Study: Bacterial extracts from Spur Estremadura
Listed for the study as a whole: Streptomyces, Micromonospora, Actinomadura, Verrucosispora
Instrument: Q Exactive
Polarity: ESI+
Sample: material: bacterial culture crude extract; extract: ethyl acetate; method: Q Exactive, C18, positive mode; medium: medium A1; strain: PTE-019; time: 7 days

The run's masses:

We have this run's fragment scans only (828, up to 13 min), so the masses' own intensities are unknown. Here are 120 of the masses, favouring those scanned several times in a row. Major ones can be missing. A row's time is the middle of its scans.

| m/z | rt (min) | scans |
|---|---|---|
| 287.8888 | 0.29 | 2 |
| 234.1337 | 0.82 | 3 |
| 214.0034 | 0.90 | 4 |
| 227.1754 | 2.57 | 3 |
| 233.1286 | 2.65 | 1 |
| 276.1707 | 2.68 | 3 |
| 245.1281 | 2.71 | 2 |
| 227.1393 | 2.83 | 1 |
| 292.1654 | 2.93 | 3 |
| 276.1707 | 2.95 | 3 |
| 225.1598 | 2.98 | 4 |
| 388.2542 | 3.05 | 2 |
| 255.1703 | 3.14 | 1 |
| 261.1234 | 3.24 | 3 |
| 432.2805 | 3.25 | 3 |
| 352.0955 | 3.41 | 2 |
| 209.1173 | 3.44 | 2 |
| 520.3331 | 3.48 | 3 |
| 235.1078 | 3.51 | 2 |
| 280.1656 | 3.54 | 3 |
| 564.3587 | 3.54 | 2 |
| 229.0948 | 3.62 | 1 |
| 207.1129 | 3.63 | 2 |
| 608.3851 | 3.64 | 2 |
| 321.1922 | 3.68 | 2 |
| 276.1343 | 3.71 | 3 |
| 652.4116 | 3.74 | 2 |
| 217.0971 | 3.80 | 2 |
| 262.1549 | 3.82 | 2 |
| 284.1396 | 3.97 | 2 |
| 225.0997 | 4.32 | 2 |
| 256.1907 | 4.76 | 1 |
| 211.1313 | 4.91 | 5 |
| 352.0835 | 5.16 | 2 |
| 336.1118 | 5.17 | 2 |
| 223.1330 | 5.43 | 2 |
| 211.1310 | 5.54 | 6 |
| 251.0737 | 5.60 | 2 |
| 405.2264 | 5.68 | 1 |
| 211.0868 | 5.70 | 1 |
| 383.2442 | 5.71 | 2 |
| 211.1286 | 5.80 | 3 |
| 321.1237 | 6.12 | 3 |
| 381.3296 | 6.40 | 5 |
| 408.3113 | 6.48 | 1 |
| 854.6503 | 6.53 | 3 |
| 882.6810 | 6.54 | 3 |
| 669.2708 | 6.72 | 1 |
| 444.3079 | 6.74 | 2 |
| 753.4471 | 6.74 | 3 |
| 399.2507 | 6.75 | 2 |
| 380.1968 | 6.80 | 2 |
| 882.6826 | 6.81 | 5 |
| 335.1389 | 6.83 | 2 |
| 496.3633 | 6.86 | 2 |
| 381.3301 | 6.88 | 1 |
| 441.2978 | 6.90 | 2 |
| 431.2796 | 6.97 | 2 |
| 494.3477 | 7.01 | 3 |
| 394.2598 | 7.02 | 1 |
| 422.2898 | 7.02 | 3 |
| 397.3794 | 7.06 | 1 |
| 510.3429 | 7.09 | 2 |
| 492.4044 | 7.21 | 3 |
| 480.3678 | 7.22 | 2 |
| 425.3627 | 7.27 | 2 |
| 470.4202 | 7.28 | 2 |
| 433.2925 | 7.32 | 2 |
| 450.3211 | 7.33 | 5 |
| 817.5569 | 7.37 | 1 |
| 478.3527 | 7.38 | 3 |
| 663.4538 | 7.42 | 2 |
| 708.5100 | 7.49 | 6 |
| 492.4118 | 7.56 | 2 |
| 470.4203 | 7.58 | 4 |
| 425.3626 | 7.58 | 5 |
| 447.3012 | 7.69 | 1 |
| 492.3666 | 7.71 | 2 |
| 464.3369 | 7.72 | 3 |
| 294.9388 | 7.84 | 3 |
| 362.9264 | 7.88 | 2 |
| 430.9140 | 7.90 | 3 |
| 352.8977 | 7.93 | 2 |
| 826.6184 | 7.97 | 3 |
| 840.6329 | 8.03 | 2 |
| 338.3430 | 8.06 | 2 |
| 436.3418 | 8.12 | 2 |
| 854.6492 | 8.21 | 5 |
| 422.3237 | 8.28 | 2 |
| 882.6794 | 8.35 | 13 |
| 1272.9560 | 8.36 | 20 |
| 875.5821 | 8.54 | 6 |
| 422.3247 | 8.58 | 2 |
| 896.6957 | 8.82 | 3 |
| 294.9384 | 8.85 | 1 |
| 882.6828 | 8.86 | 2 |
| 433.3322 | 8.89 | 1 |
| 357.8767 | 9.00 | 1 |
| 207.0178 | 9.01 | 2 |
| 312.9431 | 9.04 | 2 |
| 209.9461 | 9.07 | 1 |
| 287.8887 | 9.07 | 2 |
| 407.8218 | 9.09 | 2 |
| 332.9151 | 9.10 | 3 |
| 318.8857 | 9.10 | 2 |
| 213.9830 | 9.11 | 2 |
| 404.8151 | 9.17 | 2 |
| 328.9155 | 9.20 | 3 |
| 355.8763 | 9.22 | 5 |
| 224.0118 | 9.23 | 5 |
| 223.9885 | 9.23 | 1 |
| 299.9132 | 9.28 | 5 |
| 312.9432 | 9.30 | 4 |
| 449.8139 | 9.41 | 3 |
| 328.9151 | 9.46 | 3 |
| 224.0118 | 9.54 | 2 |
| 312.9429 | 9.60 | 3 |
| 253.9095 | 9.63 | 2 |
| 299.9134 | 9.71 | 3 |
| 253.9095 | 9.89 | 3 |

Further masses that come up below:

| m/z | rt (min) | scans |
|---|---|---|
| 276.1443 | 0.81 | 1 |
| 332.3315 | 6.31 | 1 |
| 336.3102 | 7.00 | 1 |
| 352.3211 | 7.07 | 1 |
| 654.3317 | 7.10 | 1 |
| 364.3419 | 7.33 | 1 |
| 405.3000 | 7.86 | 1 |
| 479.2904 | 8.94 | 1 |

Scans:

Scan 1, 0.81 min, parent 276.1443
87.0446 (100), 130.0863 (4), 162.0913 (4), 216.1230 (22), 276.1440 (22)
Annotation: [M+H]+ of C12H21NO6, probably 2-[bis(2-acetyloxyethyl)amino]ethyl acetate, CC(=O)OCCN(CCOC(C)=O)CCOC(C)=O. (p = 0.76). Likely class: Carboxylic acids and derivatives.
Peak assignments: 276.1440 C12H22NO6+ (precursor); 216.1230 C10H18NO4+ from *CCN(CCOC(C)=O)CCOC(C)=O; 162.0913 C10H12NO+; 87.0446 C4H7O2+ from *CCOC(C)=O
Ranked candidates for C12H21NO6 [M+H]+: 2-[bis(2-acetyloxyethyl)amino]ethyl acetate, CC(=O)OCCN(CCOC(C)=O)CCOC(C)=O (76%); other (24%)

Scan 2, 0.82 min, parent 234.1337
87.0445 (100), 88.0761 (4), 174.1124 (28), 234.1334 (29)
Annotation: Tentatively 2-[2-acetyloxyethyl(2-hydroxyethyl)amino]ethyl acetate, CC(=O)OCCN(CCO)CCOC(C)=O (C10H19NO5, [M+H]+). (p = 0.64). Likely class: Carboxylic acids and derivatives.
Peak assignments: 234.1334 C10H20NO5+ (precursor); 174.1124 C8H16NO3+ (loss of C2H4O2); 87.0445 C4H7O2+ (loss of C6H13NO3)
Ranked candidates for C10H19NO5 [M+H]+: 2-[2-acetyloxyethyl(2-hydroxyethyl)amino]ethyl acetate, CC(=O)OCCN(CCO)CCOC(C)=O (64%); other (36%)

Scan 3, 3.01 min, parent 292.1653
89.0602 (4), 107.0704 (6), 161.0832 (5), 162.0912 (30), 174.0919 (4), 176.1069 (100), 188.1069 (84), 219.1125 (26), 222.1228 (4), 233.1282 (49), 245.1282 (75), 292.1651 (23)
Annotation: Tentatively Eseridine, CNC(=O)Oc1ccc2c(c1)C1(C)CCN(C)OC1N2C (C15H21N3O3, [M+H]+). (p = 0.61). Likely class: Indoles and derivatives.
Peak assignments: 292.1651 C15H22N3O3+ (precursor); 245.1282 C14H17N2O2+ (loss of CH5NO); 233.1282 C13H17N2O2+ (loss of C2H5NO); 219.1125 C12H15N2O2+ (loss of C3H7NO); 188.1069 C12H14NO+ (loss of C3H8N2O2); 176.1069 C11H14NO+ (loss of C4H8N2O2); 174.0919 C11H12NO+ (loss of C4H10N2O2); 162.0912 C10H12NO+ (loss of C5H10N2O2); 107.0704 C4H11O3+ (loss of C11H11N3)
Ranked candidates: Eseridine, CNC(=O)Oc1ccc2c(c1)C1(C)CCN(C)OC1N2C as [M+H]+ (61%); CNC(=O)Oc1ccc2c(c1)C1(C)CC[N+](C)(O)C1N2C as [M]+ (14%); CNC(=O)Oc1ccc2c(c1)N(C)C1(C)ON(C)CCC21 as [M+H]+ (9%); other (16%)

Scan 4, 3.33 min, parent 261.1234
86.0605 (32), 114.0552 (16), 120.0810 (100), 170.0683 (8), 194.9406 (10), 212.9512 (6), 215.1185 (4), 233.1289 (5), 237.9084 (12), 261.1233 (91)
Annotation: [M+H]+ of C14H16N2O3. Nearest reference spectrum cyclo(Phe-4-Hyp), O=C1NC(Cc2ccccc2)C(=O)N2CC(O)CC12; the fit is partial, so an isomer is as likely. Alternative with the same formula: cyclo(-L-Phe-D-6-Hyp) (O=C1C(Cc2ccccc2)NC(=O)C2(O)CCCN12). Belongs to Organic acids and derivatives / Carboxylic acids and derivatives.
Peak assignments: 261.1233 C14H17N2O3+ (precursor); 233.1289 C13H17N2O2+ (loss of CO); 215.1185 C13H15N2O+ (loss of CH2O2); 120.0810 C8H10N+ (loss of C6H7NO3); 114.0552 C5H8NO2+ (loss of C9H9NO)

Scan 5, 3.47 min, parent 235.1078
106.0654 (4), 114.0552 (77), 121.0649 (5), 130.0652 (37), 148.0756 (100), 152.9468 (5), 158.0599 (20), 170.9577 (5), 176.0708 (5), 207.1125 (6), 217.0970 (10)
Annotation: Tentatively N-[3-(2-formamidophenyl)-3-oxopropyl]acetamide, CC(=O)NCCC(=O)c1ccccc1NC=O (C12H14N2O3, [M+H]+). (p = 0.64). Likely class: Organooxygen compounds.
Peak assignments: 217.0970 C12H13N2O2+ (loss of H2O); 207.1125 C11H15N2O2+ (loss of CO); 176.0708 C10H10NO2+ (loss of C2H5NO); 158.0599 C10H8NO+ (loss of C2H7NO2); 148.0756 C9H10NO+ (loss of C3H5NO2); 130.0652 C9H8N+ (loss of C3H7NO3); 121.0649 C8H9O+ (loss of C4H6N2O2); 114.0552 C5H8NO2+ (loss of C7H7NO)
Ranked candidates for C12H14N2O3 [M+H]+: N-[3-(2-formamidophenyl)-3-oxopropyl]acetamide, CC(=O)NCCC(=O)c1ccccc1NC=O (64%); other (36%)

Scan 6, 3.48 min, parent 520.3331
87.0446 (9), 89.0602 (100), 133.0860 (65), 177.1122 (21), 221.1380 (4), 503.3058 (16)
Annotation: [M+NH4]+, C22H46O12, OCCOCCOCCOCCOCCOCCOCCOCCOCCOCCOCCO, undecaethylene glycol [level 2]. Belongs to Organic oxygen compounds > Organooxygen compounds.
Peak assignments: 503.3058 C22H47O12+ (loss of NH3); 221.1380 C10H21O5+ from *CCOCCOCCOCCOCCO; 177.1122 C8H17O4+ from *CCOCCOCCOCCO; 133.0860 C6H13O3+ from *CCOCCOCCO; 89.0602 C4H9O2+ from *CCOCCO; 87.0446 C4H7O2+

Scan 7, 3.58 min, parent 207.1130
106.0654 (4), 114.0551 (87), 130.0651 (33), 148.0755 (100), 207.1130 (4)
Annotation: Tentatively N-Acetylkynuramine, CC(=O)NCCC(=O)c1ccccc1N (C11H14N2O2, [M+H]+). (p = 0.66).
Peak assignments: 207.1130 C11H15N2O2+ (precursor); 148.0755 C9H10NO+ (loss of C2H5NO); 130.0651 C9H8N+ (loss of C2H7NO2); 114.0551 C5H8NO2+ (loss of C6H7N); 106.0654 C7H8N+ (loss of C4H7NO2)
Ranked candidates for C11H14N2O2 [M+H]+: N-Acetylkynuramine, CC(=O)NCCC(=O)c1ccccc1N (66%); other (34%)

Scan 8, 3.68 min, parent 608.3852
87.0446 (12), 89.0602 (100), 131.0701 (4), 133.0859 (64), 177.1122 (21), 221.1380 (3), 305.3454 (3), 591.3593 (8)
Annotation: C26H54O14, [M+NH4]+: HO-PEG13-OH or an isomer (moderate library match). OCCOCCOCCOCCOCCOCCOCCOCCOCCOCCOCCOCCOCCO.
Peak assignments: 221.1380 C10H21O5+; 177.1122 C8H17O4+; 133.0859 C6H13O3+; 89.0602 C4H9O2+; 87.0446 C4H7O2+

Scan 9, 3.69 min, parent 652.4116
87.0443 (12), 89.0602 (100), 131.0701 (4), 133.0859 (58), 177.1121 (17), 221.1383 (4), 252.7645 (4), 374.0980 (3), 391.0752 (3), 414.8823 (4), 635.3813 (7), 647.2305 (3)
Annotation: [M+NH4]+ of C28H58O15. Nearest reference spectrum HO-PEG14-OH, O(CCOCCOCCOCCOCCOCCOCCO)CCOCCOCCOCCOCCOCCOCCO; the fit is partial, so an isomer is as likely.
Peak assignments: 221.1383 C10H21O5+; 177.1121 C8H17O4+; 133.0859 C6H13O3+; 131.0701 C6H11O3+; 89.0602 C4H9O2+; 87.0443 C4H7O2+

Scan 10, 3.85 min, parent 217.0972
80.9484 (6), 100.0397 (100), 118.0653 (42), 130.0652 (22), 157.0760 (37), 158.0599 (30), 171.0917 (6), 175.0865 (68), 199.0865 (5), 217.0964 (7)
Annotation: [M+H]+ of C12H12N2O2, probably N-Acetyl-beta-oxotryptamine, CC(=O)NCC(=O)c1c[nH]c2ccccc12. (p = 0.70). Likely class: Indoles and derivatives.
Peak assignments: 217.0964 C12H13N2O2+ (precursor); 199.0865 C12H11N2O+ (loss of H2O); 175.0865 C10H11N2O+ (loss of C2H2O); 171.0917 C11H11N2+ (loss of CH2O2); 158.0599 C10H8NO+ from *CC(=O)c1c[nH]c2ccccc12; 157.0760 C10H9N2+ (loss of C2H4O2); 130.0652 C9H8N+ indolylmethyl (quinolinium); 118.0653 C8H8N+ from *c1c[nH]c2ccccc12; 100.0397 C4H6NO2+ from *C(=O)CNC(C)=O
Ranked candidates for C12H12N2O2 [M+H]+: N-Acetyl-beta-oxotryptamine, CC(=O)NCC(=O)c1c[nH]c2ccccc12 (70%); N-[(1S)-1-(1H-indol-3-yl)-2-oxoethyl]acetamide, CC(=O)NC(C=O)c1c[nH]c2ccccc12 (4%); other (26%)

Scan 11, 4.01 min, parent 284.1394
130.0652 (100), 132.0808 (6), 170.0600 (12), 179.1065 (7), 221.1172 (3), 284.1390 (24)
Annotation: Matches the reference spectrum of cyclo(L-Trp-L-Pro). Formula C16H17N3O2, ion [M+H]+, structure O=C1NC(Cc2c[nH]c3ccccc23)C(=O)N2CCCC12. Compound class: Organic acids and derivatives > Carboxylic acids and derivatives.
Peak assignments: 284.1390 C16H18N3O2+ (precursor); 170.0600 C11H8NO+ (loss of C5H10N2O); 132.0808 C9H10N+ from *Cc1c[nH]c2ccccc12; 130.0652 C9H8N+ indolylmethyl (quinolinium)

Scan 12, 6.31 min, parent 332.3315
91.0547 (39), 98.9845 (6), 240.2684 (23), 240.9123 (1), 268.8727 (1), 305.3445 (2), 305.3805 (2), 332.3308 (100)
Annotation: [M]+ of C23H42N; probably Benzyl-dimethyl-tetradecylammonium, CCCCCCCCCCCCCC[N+](C)(C)Cc1ccccc1 or a near isomer. (p = 0.72). Likely class: Benzene and substituted derivatives. A better scan would help confirm this.
Peak assignments: 332.3308 C23H42N+ (precursor); 240.2684 C16H34N+ (loss of C7H8); 91.0547 C7H7+
Ranked candidates: Benzyl-dimethyl-tetradecylammonium, CCCCCCCCCCCCCC[N+](C)(C)Cc1ccccc1 as [M]+ (31%); Piptamine(antibiotic), CCCCCCCCCCCCCCCN(C)Cc1ccccc1 as [M+H]+ (3%); other (66%)

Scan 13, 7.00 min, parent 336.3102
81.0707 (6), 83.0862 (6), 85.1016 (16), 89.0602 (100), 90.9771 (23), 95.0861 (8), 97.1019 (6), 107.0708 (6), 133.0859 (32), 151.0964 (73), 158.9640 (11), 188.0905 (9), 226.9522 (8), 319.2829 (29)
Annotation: [M+NH4]+ of C18H38O4; probably Triethylene Glycol Monododecyl Ether, CCCCCCCCCCCCOCCOCCOCCO or a near isomer. (p = 0.70). Likely class: Organooxygen compounds.
Peak assignments: 151.0964 C6H15O4+ (loss of C12H27N); 107.0708 C4H11O3+; 97.1019 C7H13+; 95.0861 C7H11+; 85.1016 C6H13+; 83.0862 C6H11+; 81.0707 C6H9+

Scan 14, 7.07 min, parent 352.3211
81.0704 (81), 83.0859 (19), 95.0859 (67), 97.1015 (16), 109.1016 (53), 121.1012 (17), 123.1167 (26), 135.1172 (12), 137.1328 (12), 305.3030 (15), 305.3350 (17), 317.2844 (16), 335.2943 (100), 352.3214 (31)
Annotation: Tentatively the lipid FA 22:3 (C22H38O2, [M+NH4]+). (p = 0.53).
Peak assignments: 352.3214 C22H42NO2+ (precursor); 335.2943 C22H39O2+ (loss of NH3); 317.2844 C22H37O+ (loss of H2O + NH3); 137.1328 C10H17+; 135.1172 C10H15+; 123.1167 C9H15+; 121.1012 C9H13+; 109.1016 C8H13+; 97.1015 C7H13+; 95.0859 C7H11+; 83.0859 C6H11+; 81.0704 C6H9+

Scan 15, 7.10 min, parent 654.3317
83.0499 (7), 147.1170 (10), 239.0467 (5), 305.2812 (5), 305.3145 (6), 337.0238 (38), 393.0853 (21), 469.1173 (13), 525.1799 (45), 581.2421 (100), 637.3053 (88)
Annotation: Tentatively CC(C)(C)c1ccc(OP2(=O)OCC3(CO2)COP(=O)(Oc2ccc(C(C)(C)C)cc2C(C)(C)C)OC3)c(C(C)(C)C)c1 (C33H50O8P2, [M+NH4]+). (p = 0.66). Likely class: Organic phosphoric acids and derivatives.
Peak assignments: 637.3053 C33H51O8P2+ (loss of NH3); 581.2421 C29H43O8P2+ (loss of C4H11N); 525.1799 C25H35O8P2+ (loss of C8H19N); 469.1173 C21H27O8P2+ (loss of C12H27N); 393.0853 C15H23O8P2+; 337.0238 C11H15O8P2+; 239.0467 C11H12O4P+; 147.1170 C11H15+; 83.0499 C5H7O+
Ranked candidates for C33H50O8P2 [M+NH4]+: CC(C)(C)c1ccc(OP2(=O)OCC3(CO2)COP(=O)(Oc2ccc(C(C)(C)C)cc2C(C)(C)C)OC3)c(C(C)(C)C)c1 (66%); other (34%)

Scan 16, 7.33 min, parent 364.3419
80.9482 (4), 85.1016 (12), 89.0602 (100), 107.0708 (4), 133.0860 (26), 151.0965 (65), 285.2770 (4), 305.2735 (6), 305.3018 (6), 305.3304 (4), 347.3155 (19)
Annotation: [M+NH4]+ of C20H42O4; a weak lead is 2-[2-(2-tetradecoxyethoxy)ethoxy]ethanol, CCCCCCCCCCCCCCOCCOCCOCCO or something close to it. (p = 0.61). Likely class: Organooxygen compounds.
Peak assignments: 347.3155 C20H43O4+ (loss of NH3); 151.0965 C6H15O4+; 85.1016 C6H13+

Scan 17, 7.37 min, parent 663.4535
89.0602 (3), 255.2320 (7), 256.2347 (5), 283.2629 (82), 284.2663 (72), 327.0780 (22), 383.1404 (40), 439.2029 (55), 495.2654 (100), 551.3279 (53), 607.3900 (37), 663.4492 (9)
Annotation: [M+H]+ of C42H63O4P; a weak lead is Tris(2,4-di-tert-butylphenyl)phosphate, CC(C)(C)c1ccc(OP(=O)(Oc2ccc(C(C)(C)C)cc2C(C)(C)C)Oc2ccc(C(C)(C)C)cc2C(C)(C)C)c(C(C)(C)C)c1 or something close to it. (p = 0.65). Likely class: Organic phosphoric acids and derivatives.
Peak assignments: 663.4492 C42H64O4P+ (precursor); 607.3900 C38H56O4P+ (loss of C4H8); 551.3279 C34H48O4P+ (loss of C8H16); 495.2654 C30H40O4P+ (loss of C12H24); 439.2029 C26H32O4P+; 383.1404 C22H24O4P+; 327.0780 C18H16O4P+
Ranked candidates for C42H63O4P [M+H]+: Tris(2,4-di-tert-butylphenyl)phosphate, CC(C)(C)c1ccc(OP(=O)(Oc2ccc(C(C)(C)C)cc2C(C)(C)C)Oc2ccc(C(C)(C)C)cc2C(C)(C)C)c(C(C)(C)C)c1 (20%); tris(3,5-ditert-butylphenyl) phosphate, CC(C)(C)c1cc(OP(=O)(Oc2cc(C(C)(C)C)cc(C(C)(C)C)c2)Oc2cc(C(C)(C)C)cc(C(C)(C)C)c2)cc(C(C)(C)C)c1 (4%); other (76%)

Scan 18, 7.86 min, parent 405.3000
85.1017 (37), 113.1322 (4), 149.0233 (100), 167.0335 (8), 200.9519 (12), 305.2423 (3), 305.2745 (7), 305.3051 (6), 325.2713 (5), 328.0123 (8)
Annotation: [M+H]+ of C25H40O4; a weak lead is 2-O-(6-methylheptyl) 1-O-nonyl benzene-1,2-dicarboxylate, CCCCCCCCCOC(=O)c1ccccc1C(=O)OCCCCCC(C)C or something close to it. (p = 0.52). Likely class: Benzene and substituted derivatives.
Peak assignments: 167.0335 C8H7O4+; 149.0233 C8H5O3+; 113.1322 C8H17+; 85.1017 C6H13+

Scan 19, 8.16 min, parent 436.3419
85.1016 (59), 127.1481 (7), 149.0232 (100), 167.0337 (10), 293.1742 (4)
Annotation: [M+NH4]+ of C26H42O4; probably Diisononyl phthalate, CC(C)CCCCCCOC(=O)c1ccccc1C(=O)OCCCCCCC(C)C or a near isomer. (p = 0.75). Likely class: Benzene and substituted derivatives.
Peak assignments: 293.1742 C17H25O4+ (loss of C9H21N); 167.0337 C8H7O4+; 149.0232 C8H5O3+; 127.1481 C9H19+; 85.1016 C6H13+

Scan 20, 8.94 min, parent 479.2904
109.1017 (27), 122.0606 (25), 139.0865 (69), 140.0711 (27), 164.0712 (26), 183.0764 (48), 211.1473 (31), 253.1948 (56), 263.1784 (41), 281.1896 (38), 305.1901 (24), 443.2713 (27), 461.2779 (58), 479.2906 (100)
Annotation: [M+H]+ of C29H38N2O4, probably Ikarugamycin, CCC1C(C)CC2C1C=CC1C3CC=CC(=O)NCCCc4[nH]c(O)c(c4O)C(=O)C=CC3CC12. (p = 0.82).
Peak assignments: 479.2906 C29H39N2O4+ (precursor); 443.2713 C29H35N2O2+ (loss of 2 H2O); 305.1901 C22H25O+ (loss of C7H14N2O3); 281.1896 C20H25O+ (loss of C9H14N2O3); 253.1948 C19H25+; 183.0764 C8H11N2O3+; 164.0712 C9H10NO2+; 140.0711 C7H10NO2+; 139.0865 C7H11N2O+; 122.0606 C7H8NO+; 109.1017 C8H13+
Ranked candidates for C29H38N2O4 [M+H]+: Ikarugamycin, CCC1C(C)CC2C1C=CC1C3CC=CC(=O)NCCCc4[nH]c(O)c(c4O)C(=O)C=CC3CC12 (82%); pactamide C, CCC1CC2CC3C=CC=CC(=O)NCCCC4NC(=O)C(=C4O)C(=O)C=CC=CCC3C2C1C (5%); other (13%)

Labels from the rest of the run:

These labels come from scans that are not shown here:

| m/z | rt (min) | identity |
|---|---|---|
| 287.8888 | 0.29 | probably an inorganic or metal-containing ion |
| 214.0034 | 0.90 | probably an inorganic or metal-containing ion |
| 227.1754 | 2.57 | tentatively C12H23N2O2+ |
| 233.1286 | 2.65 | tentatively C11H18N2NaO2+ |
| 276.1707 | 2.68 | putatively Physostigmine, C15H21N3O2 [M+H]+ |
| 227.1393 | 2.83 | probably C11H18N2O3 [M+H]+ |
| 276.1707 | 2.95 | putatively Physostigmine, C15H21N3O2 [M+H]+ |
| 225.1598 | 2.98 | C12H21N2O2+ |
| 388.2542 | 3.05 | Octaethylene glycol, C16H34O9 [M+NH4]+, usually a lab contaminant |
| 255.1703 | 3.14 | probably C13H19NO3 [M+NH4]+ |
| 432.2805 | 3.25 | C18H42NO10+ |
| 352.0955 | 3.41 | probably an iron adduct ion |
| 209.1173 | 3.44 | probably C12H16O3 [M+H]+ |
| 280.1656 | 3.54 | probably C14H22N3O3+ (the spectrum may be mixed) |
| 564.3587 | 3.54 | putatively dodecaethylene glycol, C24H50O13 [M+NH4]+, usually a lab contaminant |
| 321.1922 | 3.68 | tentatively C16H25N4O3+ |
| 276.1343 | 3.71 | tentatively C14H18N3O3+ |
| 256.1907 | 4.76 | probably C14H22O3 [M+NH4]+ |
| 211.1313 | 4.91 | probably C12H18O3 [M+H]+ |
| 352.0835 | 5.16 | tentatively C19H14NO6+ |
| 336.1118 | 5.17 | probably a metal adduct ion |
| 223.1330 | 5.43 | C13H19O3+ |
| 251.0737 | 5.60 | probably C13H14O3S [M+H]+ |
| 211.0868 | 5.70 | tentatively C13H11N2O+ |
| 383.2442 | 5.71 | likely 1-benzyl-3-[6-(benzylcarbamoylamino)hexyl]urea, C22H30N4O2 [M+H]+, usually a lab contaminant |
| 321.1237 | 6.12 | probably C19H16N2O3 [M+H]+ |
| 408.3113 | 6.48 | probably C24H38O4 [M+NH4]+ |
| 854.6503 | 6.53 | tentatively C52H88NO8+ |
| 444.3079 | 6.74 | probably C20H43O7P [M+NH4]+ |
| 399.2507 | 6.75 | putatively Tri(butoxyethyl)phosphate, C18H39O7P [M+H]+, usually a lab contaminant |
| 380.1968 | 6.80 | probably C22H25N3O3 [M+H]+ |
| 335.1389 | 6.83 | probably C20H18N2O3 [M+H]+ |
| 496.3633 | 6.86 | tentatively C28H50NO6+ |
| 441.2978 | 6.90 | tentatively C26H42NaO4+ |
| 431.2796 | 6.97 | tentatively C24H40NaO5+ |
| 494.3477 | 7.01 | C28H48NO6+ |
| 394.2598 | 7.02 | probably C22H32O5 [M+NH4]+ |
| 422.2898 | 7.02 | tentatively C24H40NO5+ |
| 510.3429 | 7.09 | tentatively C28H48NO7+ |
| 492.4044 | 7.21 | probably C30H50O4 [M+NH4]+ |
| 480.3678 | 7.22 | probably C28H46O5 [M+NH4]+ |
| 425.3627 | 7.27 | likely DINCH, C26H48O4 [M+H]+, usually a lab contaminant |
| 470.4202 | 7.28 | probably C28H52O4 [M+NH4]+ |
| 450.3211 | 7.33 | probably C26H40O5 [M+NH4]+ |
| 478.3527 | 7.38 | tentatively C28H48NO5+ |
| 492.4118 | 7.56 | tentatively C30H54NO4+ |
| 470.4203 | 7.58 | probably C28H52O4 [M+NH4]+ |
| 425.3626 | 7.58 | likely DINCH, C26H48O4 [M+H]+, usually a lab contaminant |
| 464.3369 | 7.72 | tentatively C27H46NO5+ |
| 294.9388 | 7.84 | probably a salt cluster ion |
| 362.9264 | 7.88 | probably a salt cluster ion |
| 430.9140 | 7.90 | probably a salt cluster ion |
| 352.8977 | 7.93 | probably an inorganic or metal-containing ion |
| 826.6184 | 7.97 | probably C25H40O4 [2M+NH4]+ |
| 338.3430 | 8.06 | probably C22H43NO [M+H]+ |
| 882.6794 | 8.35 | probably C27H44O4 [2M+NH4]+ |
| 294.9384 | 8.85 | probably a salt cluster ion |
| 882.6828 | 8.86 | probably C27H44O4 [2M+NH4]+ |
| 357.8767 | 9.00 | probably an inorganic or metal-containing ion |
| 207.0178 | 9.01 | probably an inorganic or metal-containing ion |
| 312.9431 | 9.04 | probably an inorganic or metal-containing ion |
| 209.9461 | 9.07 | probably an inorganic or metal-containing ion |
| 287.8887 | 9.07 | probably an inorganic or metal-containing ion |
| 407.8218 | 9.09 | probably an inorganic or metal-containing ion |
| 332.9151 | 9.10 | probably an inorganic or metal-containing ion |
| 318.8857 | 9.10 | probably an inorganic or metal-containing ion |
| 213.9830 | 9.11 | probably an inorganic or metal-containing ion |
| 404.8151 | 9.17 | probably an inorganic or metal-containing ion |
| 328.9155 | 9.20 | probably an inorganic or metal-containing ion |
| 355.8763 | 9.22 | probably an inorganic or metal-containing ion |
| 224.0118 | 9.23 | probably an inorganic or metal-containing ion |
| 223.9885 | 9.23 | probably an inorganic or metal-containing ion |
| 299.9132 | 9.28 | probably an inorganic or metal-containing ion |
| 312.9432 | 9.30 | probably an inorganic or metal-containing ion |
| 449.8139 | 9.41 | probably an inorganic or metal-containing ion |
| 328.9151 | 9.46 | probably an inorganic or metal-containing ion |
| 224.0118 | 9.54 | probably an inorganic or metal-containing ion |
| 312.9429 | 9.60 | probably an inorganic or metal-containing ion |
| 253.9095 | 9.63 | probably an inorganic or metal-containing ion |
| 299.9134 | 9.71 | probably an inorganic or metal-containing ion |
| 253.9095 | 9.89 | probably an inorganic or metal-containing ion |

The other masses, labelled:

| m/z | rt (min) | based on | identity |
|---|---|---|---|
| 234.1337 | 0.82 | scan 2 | tentatively 2-[2-acetyloxyethyl(2-hydroxyethyl)amino]ethyl acetate, C10H19NO5 [M+H]+ |
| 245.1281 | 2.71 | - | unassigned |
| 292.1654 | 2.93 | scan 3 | tentatively Eseridine, C15H21N3O3 [M+H]+ |
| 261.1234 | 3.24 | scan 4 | tentatively cyclo(Phe-4-Hyp) or an isomer, C14H16N2O3 [M+H]+ |
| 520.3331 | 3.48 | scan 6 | putatively undecaethylene glycol, C22H46O12 [M+NH4]+, usually a lab contaminant |
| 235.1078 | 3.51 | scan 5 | tentatively N-[3-(2-formamidophenyl)-3-oxopropyl]acetamide, C12H14N2O3 [M+H]+ |
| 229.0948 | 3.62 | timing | probably [M+Na]+ of the molecule that gives 207.1129 (tentatively N-Acetylkynuramine) |
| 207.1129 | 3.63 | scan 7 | tentatively N-Acetylkynuramine, C11H14N2O2 [M+H]+ |
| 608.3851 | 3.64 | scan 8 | tentatively HO-PEG13-OH or an isomer, C26H54O14 [M+NH4]+, usually a lab contaminant |
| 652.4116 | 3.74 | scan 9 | tentatively HO-PEG14-OH or an isomer, C28H58O15 [M+NH4]+, usually a lab contaminant |
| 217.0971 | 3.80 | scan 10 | likely N-Acetyl-beta-oxotryptamine, C12H12N2O2 [M+H]+ |
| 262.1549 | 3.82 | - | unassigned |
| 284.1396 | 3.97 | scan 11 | putatively cyclo(L-Trp-L-Pro), C16H17N3O2 [M+H]+ |
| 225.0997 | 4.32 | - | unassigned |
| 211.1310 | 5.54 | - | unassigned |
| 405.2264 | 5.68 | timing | probably [M+Na]+ of the molecule that gives 383.2442 (C22H30N4O2), usually a lab contaminant |
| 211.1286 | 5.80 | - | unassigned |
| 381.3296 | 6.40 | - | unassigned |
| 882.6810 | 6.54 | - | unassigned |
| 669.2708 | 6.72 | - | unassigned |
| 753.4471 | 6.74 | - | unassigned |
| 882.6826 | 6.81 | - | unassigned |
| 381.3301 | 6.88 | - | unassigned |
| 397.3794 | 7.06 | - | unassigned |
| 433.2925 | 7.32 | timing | probably [M+H]+ of the molecule that gives 450.3211 (C26H40O5) |
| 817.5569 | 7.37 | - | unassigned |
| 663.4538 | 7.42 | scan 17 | tentatively Tris(2,4-di-tert-butylphenyl)phosphate or an isomer, C42H63O4P [M+H]+, usually a lab contaminant |
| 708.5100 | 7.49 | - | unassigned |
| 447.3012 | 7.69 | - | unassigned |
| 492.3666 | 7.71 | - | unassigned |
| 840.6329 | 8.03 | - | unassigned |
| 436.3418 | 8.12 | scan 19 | likely Diisononyl phthalate or an isomer, C26H42O4 [M+NH4]+, usually a lab contaminant |
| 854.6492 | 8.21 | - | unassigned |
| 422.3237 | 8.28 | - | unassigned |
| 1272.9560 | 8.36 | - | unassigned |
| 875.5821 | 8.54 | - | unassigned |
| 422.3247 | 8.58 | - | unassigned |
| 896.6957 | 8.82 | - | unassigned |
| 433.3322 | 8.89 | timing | probably [M+H]+ of the molecule that gives 882.6828 (C27H44O4) |
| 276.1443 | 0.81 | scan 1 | likely 2-[bis(2-acetyloxyethyl)amino]ethyl acetate, C12H21NO6 [M+H]+, usually a lab contaminant |
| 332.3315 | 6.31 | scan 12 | likely Benzyl-dimethyl-tetradecylammonium or an isomer, C23H42N [M]+, usually a lab contaminant |
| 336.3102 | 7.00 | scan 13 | likely Triethylene Glycol Monododecyl Ether or an isomer, C18H38O4 [M+NH4]+, usually a lab contaminant |
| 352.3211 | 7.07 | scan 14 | tentatively FA 22:3, C22H38O2 [M+NH4]+ |
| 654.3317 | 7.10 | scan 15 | tentatively CC(C)(C)c1ccc(OP2(=O)OCC3(CO2)COP(=O)(Oc2ccc(C(C)(C)C)cc2C(C)(C)C)OC3)c(C(C)(C)C)c1, C33H50O8P2 [M+NH4]+, usually a lab contaminant |
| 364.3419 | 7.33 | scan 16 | tentatively 2-[2-(2-tetradecoxyethoxy)ethoxy]ethanol or an isomer, C20H42O4 [M+NH4]+, usually a lab contaminant |
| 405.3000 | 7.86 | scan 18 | tentatively 2-O-(6-methylheptyl) 1-O-nonyl benzene-1,2-dicarboxylate or an isomer, C25H40O4 [M+H]+, usually a lab contaminant |
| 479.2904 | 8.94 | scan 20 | likely Ikarugamycin, C29H38N2O4 [M+H]+ |

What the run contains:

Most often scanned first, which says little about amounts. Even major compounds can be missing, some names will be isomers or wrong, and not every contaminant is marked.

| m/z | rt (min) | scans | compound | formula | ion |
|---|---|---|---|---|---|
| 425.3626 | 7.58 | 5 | likely DINCH, usually a lab contaminant | C26H48O4 | [M+H]+ |
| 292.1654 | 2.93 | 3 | tentatively Eseridine | C15H21N3O3 | [M+H]+ |
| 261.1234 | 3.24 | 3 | tentatively cyclo(Phe-4-Hyp) or an isomer | C14H16N2O3 | [M+H]+ |
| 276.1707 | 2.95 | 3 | putatively Physostigmine | C15H21N3O2 | [M+H]+ |
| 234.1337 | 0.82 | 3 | tentatively 2-[2-acetyloxyethyl(2-hydroxyethyl)amino]ethyl acetate | C10H19NO5 | [M+H]+ |
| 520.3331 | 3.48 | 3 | putatively undecaethylene glycol, usually a lab contaminant | C22H46O12 | [M+NH4]+ |
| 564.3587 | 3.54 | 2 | putatively dodecaethylene glycol, usually a lab contaminant | C24H50O13 | [M+NH4]+ |
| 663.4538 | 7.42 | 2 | tentatively Tris(2,4-di-tert-butylphenyl)phosphate or an isomer, usually a lab contaminant | C42H63O4P | [M+H]+ |
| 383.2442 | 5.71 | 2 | likely 1-benzyl-3-[6-(benzylcarbamoylamino)hexyl]urea, usually a lab contaminant | C22H30N4O2 | [M+H]+ |
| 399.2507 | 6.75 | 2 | putatively Tri(butoxyethyl)phosphate, usually a lab contaminant | C18H39O7P | [M+H]+ |
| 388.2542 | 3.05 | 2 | Octaethylene glycol, usually a lab contaminant | C16H34O9 | [M+NH4]+ |
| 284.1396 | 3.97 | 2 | putatively cyclo(L-Trp-L-Pro) | C16H17N3O2 | [M+H]+ |
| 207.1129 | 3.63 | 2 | tentatively N-Acetylkynuramine | C11H14N2O2 | [M+H]+ |
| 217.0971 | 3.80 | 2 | likely N-Acetyl-beta-oxotryptamine | C12H12N2O2 | [M+H]+ |
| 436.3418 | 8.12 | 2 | likely Diisononyl phthalate or an isomer, usually a lab contaminant | C26H42O4 | [M+NH4]+ |
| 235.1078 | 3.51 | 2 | tentatively N-[3-(2-formamidophenyl)-3-oxopropyl]acetamide | C12H14N2O3 | [M+H]+ |
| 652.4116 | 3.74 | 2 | tentatively HO-PEG14-OH or an isomer, usually a lab contaminant | C28H58O15 | [M+NH4]+ |
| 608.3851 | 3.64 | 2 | tentatively HO-PEG13-OH or an isomer, usually a lab contaminant | C26H54O14 | [M+NH4]+ |
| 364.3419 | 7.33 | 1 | tentatively 2-[2-(2-tetradecoxyethoxy)ethoxy]ethanol or an isomer, usually a lab contaminant | C20H42O4 | [M+NH4]+ |
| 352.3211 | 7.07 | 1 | tentatively FA 22:3 | C22H38O2 | [M+NH4]+ |
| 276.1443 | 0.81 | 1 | likely 2-[bis(2-acetyloxyethyl)amino]ethyl acetate, usually a lab contaminant | C12H21NO6 | [M+H]+ |
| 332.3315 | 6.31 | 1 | likely Benzyl-dimethyl-tetradecylammonium or an isomer, usually a lab contaminant | C23H42N | [M]+ |
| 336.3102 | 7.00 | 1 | likely Triethylene Glycol Monododecyl Ether or an isomer, usually a lab contaminant | C18H38O4 | [M+NH4]+ |
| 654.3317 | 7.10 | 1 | tentatively CC(C)(C)c1ccc(OP2(=O)OCC3(CO2)COP(=O)(Oc2ccc(C(C)(C)C)cc2C(C)(C)C)OC3)c(C(C)(C)C)c1, usually a lab contaminant | C33H50O8P2 | [M+NH4]+ |
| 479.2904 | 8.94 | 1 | likely Ikarugamycin | C29H38N2O4 | [M+H]+ |
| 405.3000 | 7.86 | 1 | tentatively 2-O-(6-methylheptyl) 1-O-nonyl benzene-1,2-dicarboxylate or an isomer, usually a lab contaminant | C25H40O4 | [M+H]+ |